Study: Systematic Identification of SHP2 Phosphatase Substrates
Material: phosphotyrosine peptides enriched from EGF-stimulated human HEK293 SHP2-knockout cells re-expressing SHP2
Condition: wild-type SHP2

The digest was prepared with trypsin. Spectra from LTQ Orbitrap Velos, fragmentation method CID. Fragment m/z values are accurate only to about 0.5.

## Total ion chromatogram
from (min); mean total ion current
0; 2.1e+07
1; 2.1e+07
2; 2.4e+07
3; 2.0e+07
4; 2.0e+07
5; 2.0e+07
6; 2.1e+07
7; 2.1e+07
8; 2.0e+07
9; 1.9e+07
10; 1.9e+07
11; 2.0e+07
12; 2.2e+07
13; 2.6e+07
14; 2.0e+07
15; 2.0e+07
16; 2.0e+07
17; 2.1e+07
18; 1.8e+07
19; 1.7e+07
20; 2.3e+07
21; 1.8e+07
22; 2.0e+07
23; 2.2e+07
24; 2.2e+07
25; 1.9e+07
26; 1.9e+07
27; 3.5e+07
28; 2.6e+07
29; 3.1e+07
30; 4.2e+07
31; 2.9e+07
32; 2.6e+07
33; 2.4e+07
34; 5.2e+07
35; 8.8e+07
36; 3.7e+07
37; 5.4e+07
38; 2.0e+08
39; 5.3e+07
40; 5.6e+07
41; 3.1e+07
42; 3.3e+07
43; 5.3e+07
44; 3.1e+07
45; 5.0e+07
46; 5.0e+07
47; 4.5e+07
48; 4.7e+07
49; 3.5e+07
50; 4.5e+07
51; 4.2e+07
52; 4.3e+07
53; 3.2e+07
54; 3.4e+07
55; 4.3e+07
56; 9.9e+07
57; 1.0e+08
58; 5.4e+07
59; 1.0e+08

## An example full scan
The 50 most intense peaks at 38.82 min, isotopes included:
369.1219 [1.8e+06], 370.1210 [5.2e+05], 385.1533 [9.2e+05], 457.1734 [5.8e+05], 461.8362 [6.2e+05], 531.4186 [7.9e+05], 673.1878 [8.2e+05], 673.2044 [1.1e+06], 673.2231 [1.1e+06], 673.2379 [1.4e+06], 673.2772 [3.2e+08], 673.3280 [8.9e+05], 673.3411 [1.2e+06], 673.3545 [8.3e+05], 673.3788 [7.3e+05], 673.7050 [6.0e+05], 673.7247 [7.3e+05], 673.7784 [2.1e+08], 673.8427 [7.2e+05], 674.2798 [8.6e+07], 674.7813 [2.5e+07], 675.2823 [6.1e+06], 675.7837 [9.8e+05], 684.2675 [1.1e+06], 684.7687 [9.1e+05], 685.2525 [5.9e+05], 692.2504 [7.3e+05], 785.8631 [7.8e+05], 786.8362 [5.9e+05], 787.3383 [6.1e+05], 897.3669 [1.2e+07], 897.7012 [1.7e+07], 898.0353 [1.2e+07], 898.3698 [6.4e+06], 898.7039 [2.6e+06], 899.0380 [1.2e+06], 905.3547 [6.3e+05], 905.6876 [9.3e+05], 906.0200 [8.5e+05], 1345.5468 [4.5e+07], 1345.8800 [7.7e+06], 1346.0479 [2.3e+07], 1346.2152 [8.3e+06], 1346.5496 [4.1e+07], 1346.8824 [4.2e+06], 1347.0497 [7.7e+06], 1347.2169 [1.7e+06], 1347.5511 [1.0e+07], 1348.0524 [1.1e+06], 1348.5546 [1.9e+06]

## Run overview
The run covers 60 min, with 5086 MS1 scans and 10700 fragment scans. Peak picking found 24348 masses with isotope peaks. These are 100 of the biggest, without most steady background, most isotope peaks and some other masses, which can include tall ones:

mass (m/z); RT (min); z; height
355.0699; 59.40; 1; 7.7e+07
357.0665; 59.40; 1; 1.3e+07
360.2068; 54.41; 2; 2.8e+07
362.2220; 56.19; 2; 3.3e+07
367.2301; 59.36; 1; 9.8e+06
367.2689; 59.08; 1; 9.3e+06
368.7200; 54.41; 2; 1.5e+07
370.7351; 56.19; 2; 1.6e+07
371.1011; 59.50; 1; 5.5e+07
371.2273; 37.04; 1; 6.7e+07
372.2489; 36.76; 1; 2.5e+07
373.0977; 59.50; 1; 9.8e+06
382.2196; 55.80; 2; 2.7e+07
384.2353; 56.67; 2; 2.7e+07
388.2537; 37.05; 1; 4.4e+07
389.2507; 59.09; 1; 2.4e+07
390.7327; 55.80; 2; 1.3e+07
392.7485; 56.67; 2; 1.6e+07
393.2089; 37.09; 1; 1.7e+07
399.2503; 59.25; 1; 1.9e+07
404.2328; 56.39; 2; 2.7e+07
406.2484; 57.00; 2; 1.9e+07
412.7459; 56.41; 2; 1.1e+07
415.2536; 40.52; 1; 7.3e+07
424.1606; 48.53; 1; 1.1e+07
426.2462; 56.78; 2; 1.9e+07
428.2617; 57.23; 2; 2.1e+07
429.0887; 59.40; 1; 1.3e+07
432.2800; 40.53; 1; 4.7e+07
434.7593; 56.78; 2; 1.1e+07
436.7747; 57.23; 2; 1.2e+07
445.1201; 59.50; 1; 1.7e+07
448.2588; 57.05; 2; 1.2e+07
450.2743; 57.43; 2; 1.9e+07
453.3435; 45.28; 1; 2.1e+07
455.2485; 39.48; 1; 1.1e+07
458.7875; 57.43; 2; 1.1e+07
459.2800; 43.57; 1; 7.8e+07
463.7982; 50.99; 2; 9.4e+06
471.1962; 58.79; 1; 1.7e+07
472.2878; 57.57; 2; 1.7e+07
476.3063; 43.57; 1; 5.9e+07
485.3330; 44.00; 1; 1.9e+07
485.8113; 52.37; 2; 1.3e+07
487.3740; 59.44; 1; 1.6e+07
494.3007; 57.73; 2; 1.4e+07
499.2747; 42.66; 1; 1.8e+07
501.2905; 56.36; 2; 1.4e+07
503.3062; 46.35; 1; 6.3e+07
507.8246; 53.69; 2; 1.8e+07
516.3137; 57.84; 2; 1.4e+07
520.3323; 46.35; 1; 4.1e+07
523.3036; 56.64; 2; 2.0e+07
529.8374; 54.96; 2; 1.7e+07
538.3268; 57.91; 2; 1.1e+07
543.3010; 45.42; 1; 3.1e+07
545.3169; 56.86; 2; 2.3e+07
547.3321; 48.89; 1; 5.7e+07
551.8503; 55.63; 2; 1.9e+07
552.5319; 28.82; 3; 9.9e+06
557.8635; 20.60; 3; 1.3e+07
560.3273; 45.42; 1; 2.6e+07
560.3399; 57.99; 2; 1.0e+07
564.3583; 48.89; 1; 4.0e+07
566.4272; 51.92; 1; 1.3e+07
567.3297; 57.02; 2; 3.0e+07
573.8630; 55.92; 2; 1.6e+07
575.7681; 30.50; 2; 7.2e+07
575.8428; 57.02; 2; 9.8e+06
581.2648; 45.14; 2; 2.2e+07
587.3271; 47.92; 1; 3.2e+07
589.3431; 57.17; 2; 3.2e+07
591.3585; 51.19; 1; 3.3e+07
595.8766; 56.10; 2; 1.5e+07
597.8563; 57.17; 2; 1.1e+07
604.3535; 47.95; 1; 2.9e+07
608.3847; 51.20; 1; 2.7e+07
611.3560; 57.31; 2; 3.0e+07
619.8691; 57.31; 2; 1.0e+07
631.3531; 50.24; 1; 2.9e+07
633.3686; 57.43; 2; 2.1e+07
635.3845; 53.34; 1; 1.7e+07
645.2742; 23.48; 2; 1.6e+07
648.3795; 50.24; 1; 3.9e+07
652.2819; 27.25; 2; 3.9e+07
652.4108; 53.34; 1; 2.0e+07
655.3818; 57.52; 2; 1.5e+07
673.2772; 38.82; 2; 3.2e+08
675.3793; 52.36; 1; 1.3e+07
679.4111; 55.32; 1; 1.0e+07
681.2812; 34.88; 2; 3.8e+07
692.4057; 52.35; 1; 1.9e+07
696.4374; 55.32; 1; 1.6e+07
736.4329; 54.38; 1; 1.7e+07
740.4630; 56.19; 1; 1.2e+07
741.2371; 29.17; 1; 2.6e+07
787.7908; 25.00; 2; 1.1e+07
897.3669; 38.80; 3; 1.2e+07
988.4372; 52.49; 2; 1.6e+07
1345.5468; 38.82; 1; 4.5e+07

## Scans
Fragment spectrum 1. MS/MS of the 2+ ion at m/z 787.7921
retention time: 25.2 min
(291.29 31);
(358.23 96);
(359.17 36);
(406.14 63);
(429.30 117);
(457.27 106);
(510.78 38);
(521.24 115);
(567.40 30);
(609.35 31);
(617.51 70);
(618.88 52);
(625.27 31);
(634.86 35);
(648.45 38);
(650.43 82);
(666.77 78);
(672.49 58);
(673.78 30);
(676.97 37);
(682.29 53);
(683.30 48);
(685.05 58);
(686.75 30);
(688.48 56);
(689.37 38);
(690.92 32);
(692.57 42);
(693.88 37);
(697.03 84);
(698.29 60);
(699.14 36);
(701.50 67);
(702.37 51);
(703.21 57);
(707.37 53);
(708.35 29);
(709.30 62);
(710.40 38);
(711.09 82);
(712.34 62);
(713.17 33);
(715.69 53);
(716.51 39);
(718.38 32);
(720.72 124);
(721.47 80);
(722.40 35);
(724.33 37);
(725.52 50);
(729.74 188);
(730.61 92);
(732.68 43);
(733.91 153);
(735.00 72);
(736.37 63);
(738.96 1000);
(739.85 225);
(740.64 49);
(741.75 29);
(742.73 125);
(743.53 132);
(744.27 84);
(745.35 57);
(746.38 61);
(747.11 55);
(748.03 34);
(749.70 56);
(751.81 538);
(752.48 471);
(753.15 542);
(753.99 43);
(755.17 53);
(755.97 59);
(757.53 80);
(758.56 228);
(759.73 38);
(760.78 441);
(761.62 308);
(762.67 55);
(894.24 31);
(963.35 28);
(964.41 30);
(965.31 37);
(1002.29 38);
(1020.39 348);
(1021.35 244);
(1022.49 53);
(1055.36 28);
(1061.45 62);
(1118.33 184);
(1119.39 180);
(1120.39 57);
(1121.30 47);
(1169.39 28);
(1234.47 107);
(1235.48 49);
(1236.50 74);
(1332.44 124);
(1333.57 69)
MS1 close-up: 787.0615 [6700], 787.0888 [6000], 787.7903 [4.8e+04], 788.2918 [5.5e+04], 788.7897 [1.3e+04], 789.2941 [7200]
Peptide call: IEDVGS[+79.9663]DEEDDSGK
Confidence in the match: 0.99
Competing matches: none in contention
From: Heat shock protein HSP 90-beta (HSP90AB1, P08238) (or a close relative)
Labelled peaks: precursor-H3PO4^2 738.96; y10-H3PO4 1020.39; y10-H3PO4+i 1021.35; y10 1118.33; y12 1332.44; a4 429.30; y5 521.24; y12-H3PO4 1234.47; b4 457.27; b3 358.23; y6 650.43; y12+i 1333.57; y4 406.14; b7-H3PO4 698.29; y12-H3PO4+i 1235.48; y3 291.29; b10 1169.39; y9-H3PO4 963.35

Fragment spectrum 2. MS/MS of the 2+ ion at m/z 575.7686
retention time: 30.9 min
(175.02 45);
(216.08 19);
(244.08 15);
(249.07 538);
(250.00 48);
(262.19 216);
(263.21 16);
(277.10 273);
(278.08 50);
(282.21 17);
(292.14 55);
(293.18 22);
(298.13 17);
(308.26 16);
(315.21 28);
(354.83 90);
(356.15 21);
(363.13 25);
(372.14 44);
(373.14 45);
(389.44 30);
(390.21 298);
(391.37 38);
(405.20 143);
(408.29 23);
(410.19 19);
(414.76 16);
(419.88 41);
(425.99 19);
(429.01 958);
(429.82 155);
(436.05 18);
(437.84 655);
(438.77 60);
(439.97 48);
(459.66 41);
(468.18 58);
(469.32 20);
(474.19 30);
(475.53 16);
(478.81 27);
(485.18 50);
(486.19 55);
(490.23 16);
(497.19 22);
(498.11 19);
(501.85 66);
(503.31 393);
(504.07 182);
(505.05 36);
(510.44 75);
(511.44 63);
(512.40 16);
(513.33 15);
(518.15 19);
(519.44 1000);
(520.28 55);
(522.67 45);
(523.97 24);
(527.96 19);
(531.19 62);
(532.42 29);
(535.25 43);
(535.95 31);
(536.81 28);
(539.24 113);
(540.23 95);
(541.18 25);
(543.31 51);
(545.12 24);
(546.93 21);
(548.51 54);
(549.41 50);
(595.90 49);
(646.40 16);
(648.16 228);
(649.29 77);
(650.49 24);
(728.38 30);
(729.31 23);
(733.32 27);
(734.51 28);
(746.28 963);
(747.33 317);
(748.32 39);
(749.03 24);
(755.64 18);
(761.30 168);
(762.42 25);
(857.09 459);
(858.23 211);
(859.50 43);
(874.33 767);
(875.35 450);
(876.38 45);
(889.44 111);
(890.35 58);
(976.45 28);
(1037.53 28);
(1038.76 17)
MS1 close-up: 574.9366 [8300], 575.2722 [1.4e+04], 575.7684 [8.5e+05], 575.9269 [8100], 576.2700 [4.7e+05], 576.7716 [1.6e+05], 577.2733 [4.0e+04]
Peptide call: IYQY[+79.9663]IQSR
Confidence in the match: 0.99
Competing matches: none in contention
From: Dual specificity tyrosine-phosphorylation-regulated kinase 1A (DYRK1A, Q13627) (or a close relative)
Labelled peaks: y7^2 519.44; y5 746.28; y6 874.33; y6^2 437.84; a2 249.07; y6+i 875.35; y4 503.31; y5+i 747.33; y3 390.21; b2 277.10; b4 648.16; y2 262.19; b5 761.30; b3 405.20; b6 889.44; b4+i 649.29; b6+i 890.35; y4-H2O 485.18; y1 175.02; y3-NH3 373.14; y3-H2O 372.14; y3+i 391.37; y5-H2O 728.38; y7 1037.53; b7 976.45; a5 733.32; b5+i 762.42

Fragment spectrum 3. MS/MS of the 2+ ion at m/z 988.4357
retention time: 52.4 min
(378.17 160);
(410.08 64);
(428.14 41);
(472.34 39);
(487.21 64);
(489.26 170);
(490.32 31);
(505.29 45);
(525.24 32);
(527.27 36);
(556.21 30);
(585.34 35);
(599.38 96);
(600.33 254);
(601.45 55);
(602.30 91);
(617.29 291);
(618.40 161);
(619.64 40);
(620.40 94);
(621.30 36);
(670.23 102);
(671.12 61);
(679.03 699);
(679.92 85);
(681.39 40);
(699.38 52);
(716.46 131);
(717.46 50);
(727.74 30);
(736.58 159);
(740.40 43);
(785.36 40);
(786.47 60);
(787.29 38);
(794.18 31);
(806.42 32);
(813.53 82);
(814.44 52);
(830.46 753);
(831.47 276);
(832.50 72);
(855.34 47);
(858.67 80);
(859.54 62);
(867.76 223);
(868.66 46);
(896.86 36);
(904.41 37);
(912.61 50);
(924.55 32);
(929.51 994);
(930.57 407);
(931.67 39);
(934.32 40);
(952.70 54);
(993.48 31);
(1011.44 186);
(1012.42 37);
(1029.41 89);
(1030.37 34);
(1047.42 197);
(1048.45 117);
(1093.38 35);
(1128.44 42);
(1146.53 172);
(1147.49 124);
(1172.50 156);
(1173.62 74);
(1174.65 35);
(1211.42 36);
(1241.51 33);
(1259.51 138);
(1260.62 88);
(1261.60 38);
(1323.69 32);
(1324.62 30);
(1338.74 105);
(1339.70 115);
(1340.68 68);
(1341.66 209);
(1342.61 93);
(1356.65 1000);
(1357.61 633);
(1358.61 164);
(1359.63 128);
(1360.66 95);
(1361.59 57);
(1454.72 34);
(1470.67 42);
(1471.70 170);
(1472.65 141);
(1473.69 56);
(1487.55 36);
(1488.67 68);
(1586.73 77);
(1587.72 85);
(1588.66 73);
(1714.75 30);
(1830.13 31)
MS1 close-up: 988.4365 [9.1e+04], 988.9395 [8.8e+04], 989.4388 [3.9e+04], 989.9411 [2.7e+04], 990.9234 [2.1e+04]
Peptide call: ELFDDPSY[+79.9663]VNVQNLDK
Confidence in the match: 0.98
Competing matches: none in contention
From: SHC-transforming protein 1 (SHC1, P29353)
Labelled peaks: y11 1356.65; y8 929.51; y7 830.46; y11^2 679.03; y11+i 1357.61; y8+i 930.57; y5 617.29; y7+i 831.47; y5-NH3 600.33; b11-H2O 1341.66; b8 1047.42; b9 1146.53; y12 1471.70; y4 489.26; y12^2 736.58; y9 1172.50; y12+i 1472.65; y10 1259.51; y6 716.46; b9+i 1147.49; b8+i 1048.45; y11-NH3 1339.70; y5-H2O 599.38; b5 620.40; b11-H2O+i 1342.61; b5-H2O 602.30; b8-H2O 1029.41; y10+i 1260.62; y13+i 1587.72; y7-NH3 813.53; y13 1586.73; y9+i 1173.62; y11-NH3+i 1340.68; b4-H2O 487.21; b7-H2O 786.47; y5-NH3+i 601.45; y7-NH3+i 814.44; b4 505.29; b12-NH3 1470.67; b9-H2O 1128.44; y4-NH3 472.34; b5+i 621.30; b12 1487.55; b8-H2O+i 1030.37; y12-NH3 1454.72; y10-H2O 1241.51; y4+i 490.32; b14 1714.75

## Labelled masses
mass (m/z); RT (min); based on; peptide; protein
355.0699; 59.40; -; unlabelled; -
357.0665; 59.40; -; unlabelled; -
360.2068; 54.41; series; probably a PEG-type polymer or detergent, in a series with steps of C2H4O; -
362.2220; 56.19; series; probably a PEG-type polymer or detergent, in a series with steps of C2H4O; -
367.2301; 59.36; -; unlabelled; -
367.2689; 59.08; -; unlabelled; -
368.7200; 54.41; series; probably a PEG-type polymer or detergent, in a series with steps of C2H4O; -
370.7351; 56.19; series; probably a PEG-type polymer or detergent, in a series with steps of C2H4O; -
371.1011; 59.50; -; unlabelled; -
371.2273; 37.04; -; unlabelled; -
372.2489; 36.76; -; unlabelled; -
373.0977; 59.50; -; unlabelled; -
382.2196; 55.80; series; probably a PEG-type polymer or detergent, in a series with steps of C2H4O; -
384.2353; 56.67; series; probably a PEG-type polymer or detergent, in a series with steps of C2H4O; -
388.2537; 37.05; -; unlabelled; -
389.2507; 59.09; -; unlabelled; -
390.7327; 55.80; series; probably a PEG-type polymer or detergent, in a series with steps of C2H4O; -
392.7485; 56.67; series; probably a PEG-type polymer or detergent, in a series with steps of C2H4O; -
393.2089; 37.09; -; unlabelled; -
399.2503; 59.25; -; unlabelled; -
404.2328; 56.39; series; probably a PEG-type polymer or detergent, in a series with steps of C2H4O; -
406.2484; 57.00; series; probably a PEG-type polymer or detergent, in a series with steps of C2H4O; -
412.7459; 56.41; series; probably a PEG-type polymer or detergent, in a series with steps of C2H4O; -
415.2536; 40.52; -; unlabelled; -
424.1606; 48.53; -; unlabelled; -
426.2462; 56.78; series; probably a PEG-type polymer or detergent, in a series with steps of C2H4O; -
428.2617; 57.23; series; probably a PEG-type polymer or detergent, in a series with steps of C2H4O; -
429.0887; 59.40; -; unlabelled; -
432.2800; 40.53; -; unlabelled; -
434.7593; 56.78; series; probably a PEG-type polymer or detergent, in a series with steps of C2H4O; -
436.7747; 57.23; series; probably a PEG-type polymer or detergent, in a series with steps of C2H4O; -
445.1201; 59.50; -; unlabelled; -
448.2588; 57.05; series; probably a PEG-type polymer or detergent, in a series with steps of C2H4O; -
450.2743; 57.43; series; probably a PEG-type polymer or detergent, in a series with steps of C2H4O; -
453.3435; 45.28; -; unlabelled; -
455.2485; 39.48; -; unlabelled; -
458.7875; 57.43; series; probably a PEG-type polymer or detergent, in a series with steps of C2H4O; -
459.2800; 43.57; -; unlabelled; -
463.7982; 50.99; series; probably a PEG-type polymer or detergent, in a series with steps of C2H4O; -
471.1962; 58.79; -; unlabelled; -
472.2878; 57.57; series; probably a PEG-type polymer or detergent, in a series with steps of C2H4O; -
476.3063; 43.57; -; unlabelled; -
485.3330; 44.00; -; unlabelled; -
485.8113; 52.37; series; probably a PEG-type polymer or detergent, in a series with steps of C2H4O; -
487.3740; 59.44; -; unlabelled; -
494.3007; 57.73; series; probably a PEG-type polymer or detergent, in a series with steps of C2H4O; -
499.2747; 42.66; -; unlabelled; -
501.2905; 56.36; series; probably a PEG-type polymer or detergent, in a series with steps of C2H4O; -
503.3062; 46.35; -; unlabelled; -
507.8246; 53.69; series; probably a PEG-type polymer or detergent, in a series with steps of C2H4O; -
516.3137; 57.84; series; probably a PEG-type polymer or detergent, in a series with steps of C2H4O; -
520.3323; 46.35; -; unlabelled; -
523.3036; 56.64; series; probably a PEG-type polymer or detergent, in a series with steps of C2H4O; -
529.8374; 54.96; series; probably a PEG-type polymer or detergent, in a series with steps of C2H4O; -
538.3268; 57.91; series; probably a PEG-type polymer or detergent, in a series with steps of C2H4O; -
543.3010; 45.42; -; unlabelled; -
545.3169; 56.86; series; probably a PEG-type polymer or detergent, in a series with steps of C2H4O; -
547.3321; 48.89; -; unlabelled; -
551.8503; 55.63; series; probably a PEG-type polymer or detergent, in a series with steps of C2H4O; -
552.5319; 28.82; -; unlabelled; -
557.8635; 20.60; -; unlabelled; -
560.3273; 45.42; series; probably a PEG-type polymer or detergent, in a series with steps of C2H4O; -
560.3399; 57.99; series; probably a PEG-type polymer or detergent, in a series with steps of C2H4O; -
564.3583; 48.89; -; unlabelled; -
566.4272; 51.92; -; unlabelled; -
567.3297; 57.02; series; probably a PEG-type polymer or detergent, in a series with steps of C2H4O; -
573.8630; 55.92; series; probably a PEG-type polymer or detergent, in a series with steps of C2H4O; -
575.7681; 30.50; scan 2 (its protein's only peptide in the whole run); IYQY[+79.9663]IQSR; DYRK1A (or a close relative) (rests on one peptide)
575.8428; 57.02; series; probably a PEG-type polymer or detergent, in a series with steps of C2H4O; -
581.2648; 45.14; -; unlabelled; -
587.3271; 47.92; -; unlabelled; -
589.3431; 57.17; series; probably a PEG-type polymer or detergent, in a series with steps of C2H4O; -
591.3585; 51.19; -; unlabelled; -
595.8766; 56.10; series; probably a PEG-type polymer or detergent, in a series with steps of C2H4O; -
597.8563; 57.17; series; probably a PEG-type polymer or detergent, in a series with steps of C2H4O; -
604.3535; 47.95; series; probably a PEG-type polymer or detergent, in a series with steps of C2H4O; -
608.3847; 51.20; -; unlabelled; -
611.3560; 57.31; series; probably a PEG-type polymer or detergent, in a series with steps of C2H4O; -
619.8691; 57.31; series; probably a PEG-type polymer or detergent, in a series with steps of C2H4O; -
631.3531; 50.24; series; probably a PEG-type polymer or detergent, in a series with steps of C2H4O; -
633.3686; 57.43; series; probably a PEG-type polymer or detergent, in a series with steps of C2H4O; -
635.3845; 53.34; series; probably a PEG-type polymer or detergent, in a series with steps of C2H4O; -
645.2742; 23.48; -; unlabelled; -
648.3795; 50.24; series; probably a PEG-type polymer or detergent, in a series with steps of C2H4O; -
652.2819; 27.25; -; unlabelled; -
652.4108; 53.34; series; probably a PEG-type polymer or detergent, in a series with steps of C2H4O; -
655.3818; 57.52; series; probably a PEG-type polymer or detergent, in a series with steps of C2H4O; -
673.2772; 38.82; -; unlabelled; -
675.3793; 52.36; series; probably a PEG-type polymer or detergent, in a series with steps of C2H4O; -
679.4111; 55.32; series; probably a PEG-type polymer or detergent, in a series with steps of C2H4O; -
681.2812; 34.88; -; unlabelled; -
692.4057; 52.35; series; probably a PEG-type polymer or detergent, in a series with steps of C2H4O; -
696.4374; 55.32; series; probably a PEG-type polymer or detergent, in a series with steps of C2H4O; -
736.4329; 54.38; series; probably a PEG-type polymer or detergent, in a series with steps of C2H4O; -
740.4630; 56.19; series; probably a PEG-type polymer or detergent, in a series with steps of C2H4O; -
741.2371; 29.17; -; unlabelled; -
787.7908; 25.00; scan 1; IEDVGS[+79.9663]DEEDDSGK; HSP90AB1 (or a close relative)
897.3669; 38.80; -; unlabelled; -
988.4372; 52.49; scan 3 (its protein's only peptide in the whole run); ELFDDPSY[+79.9663]VNVQNLDK; SHC1 (rests on one peptide)
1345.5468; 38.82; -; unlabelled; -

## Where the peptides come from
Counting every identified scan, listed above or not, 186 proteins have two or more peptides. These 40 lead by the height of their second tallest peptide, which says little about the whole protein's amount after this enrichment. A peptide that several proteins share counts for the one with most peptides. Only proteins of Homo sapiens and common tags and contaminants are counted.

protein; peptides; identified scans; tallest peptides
Heat shock protein HSP 90-beta (HSP90AB1, P08238) (or a close relative); 5; 8; 1.1e+07 6.3e+06 9.8e+05
Ephrin type-A receptor 2 (EPHA2, P29317); 4; 6; 2.3e+06 1.9e+06 1.2e+06
Histone H4 (H4C1, P62805); 4; 7; 2.3e+06 1.7e+06 2.3e+05
GRB2-associated-binding protein 1 (GAB1, Q13480); 5; 6; 1.9e+06 1.3e+06 8.4e+05
Heat shock protein HSP 90-alpha (HSP90AA1, P07900); 3; 3; 3.2e+06 9.8e+05 1.9e+05
Bcl-2-associated transcription factor 1 (BCLAF1, Q9NYF8); 5; 6; 1.2e+06 7.3e+05 1.1e+05
Albumin (ALB, P02768); 13; 16; 1.1e+06 7.2e+05 5.1e+05
Protein phosphatase Slingshot homolog 2 (SSH2, Q76I76); 2; 4; 6.8e+05 5.6e+05
Pleckstrin homology domain-containing family A member 7 (PLEKHA7, Q6IQ23); 2; 2; 5.5e+05 5.1e+05
Albumin (ALB, P02769, Bos taurus), a common contaminant; 3; 3; 5.7e+05 4.7e+05 1.0e+05
DNA topoisomerase 2-alpha (TOP2A, P11388); 4; 5; 8.9e+05 4.6e+05 8.6e+04
Heterogeneous nuclear ribonucleoproteins C1/C2 (HNRNPC, P07910); 5; 11; 9.0e+05 4.3e+05 2.0e+05
Vimentin (VIM, P08670); 5; 7; 4.7e+05 4.3e+05 5.6e+04
Tyrosine-protein phosphatase non-receptor type 11 (PTPN11, Q06124); 2; 6; 5.4e+06 3.9e+05
Thyroid hormone receptor-associated protein 3 (THRAP3, Q9Y2W1); 5; 5; 5.1e+05 3.9e+05 1.8e+05
Tyrosine-protein kinase Lyn (LYN, P07948); 6; 8; 5.1e+05 3.6e+05 2.7e+05
Phosphoprotein associated with glycosphingolipid-enriched microdomains 1 (PAG1, Q9NWQ8); 7; 14; 5.3e+05 3.5e+05 3.2e+05
Calnexin (CANX, P27824); 6; 7; 5.5e+06 3.4e+05 3.4e+05
Zinc finger Ran-binding domain-containing protein 2 (ZRANB2, O95218); 2; 2; 3.5e+05 3.4e+05
Serine/arginine repetitive matrix protein 1 (SRRM1, Q8IYB3); 6; 7; 4.3e+05 3.3e+05 1.1e+05
G-protein coupled receptor family C group 5 member C (GPRC5C, Q9NQ84); 2; 4; 2.4e+06 3.3e+05
Annexin A2 (ANXA2, P07355) (or a close relative); 2; 4; 3.7e+05 3.2e+05
Putative ribosomal protein uL10-like (RPLP0P6, Q8NHW5) (or a close relative); 3; 4; 4.6e+05 3.0e+05 6.3e+04
Myelin protein zero-like protein 1 (MPZL1, O95297); 2; 4; 9.2e+06 2.9e+05
Src substrate cortactin (CTTN, Q14247); 6; 12; 8.1e+05 2.6e+05 1.6e+05
Ras-related protein Rab-1A (RAB1A, P62820); 2; 2; 4.7e+05 2.6e+05
Transcription intermediary factor 1-beta (TRIM28, Q13263); 4; 6; 2.2e+06 2.1e+05 5.0e+04
17S U2 SnRNP complex component HTATSF1 (HTATSF1, O43719); 5; 5; 1.0e+06 2.1e+05 1.4e+05
SH2 domain-containing adapter protein B (SHB, Q15464); 3; 4; 2.2e+06 1.9e+05 0
Actin, cytoplasmic 2 (ACTG1, P63261) (or a close relative); 6; 7; 6.9e+05 1.8e+05 1.5e+05
Insulin receptor substrate 2 (IRS2, Q9Y4H2); 5; 19; 1.8e+05 1.7e+05 9.0e+04
RNA-binding motif protein, X chromosome (RBMX, P38159); 4; 4; 2.3e+05 1.7e+05 1.0e+05
Keratin, type II cytoskeletal 8 (KRT8, P05787); 2; 3; 1.7e+05 1.6e+05
Nucleophosmin (NPM1, P06748); 3; 5; 1.2e+06 1.5e+05 0
Kin of IRRE-like protein 1 (KIRREL1, Q96J84); 2; 3; 4.8e+05 1.5e+05
Tyrosine-protein phosphatase non-receptor type substrate 1 (SIRPA, P78324); 2; 2; 1.7e+05 1.5e+05
RNA polymerase-associated protein LEO1 (LEO1, Q8WVC0); 4; 4; 2.1e+05 1.4e+05 7.2e+04
Tetraspanin-3 (TSPAN3, O60637); 2; 2; 2.0e+05 1.4e+05
Tyrosine-protein kinase Fyn (FYN, P06241); 4; 7; 6.3e+06 1.3e+05 9.9e+04
Nucleolin (NCL, P19338); 3; 4; 1.5e+06 1.3e+05 7.6e+04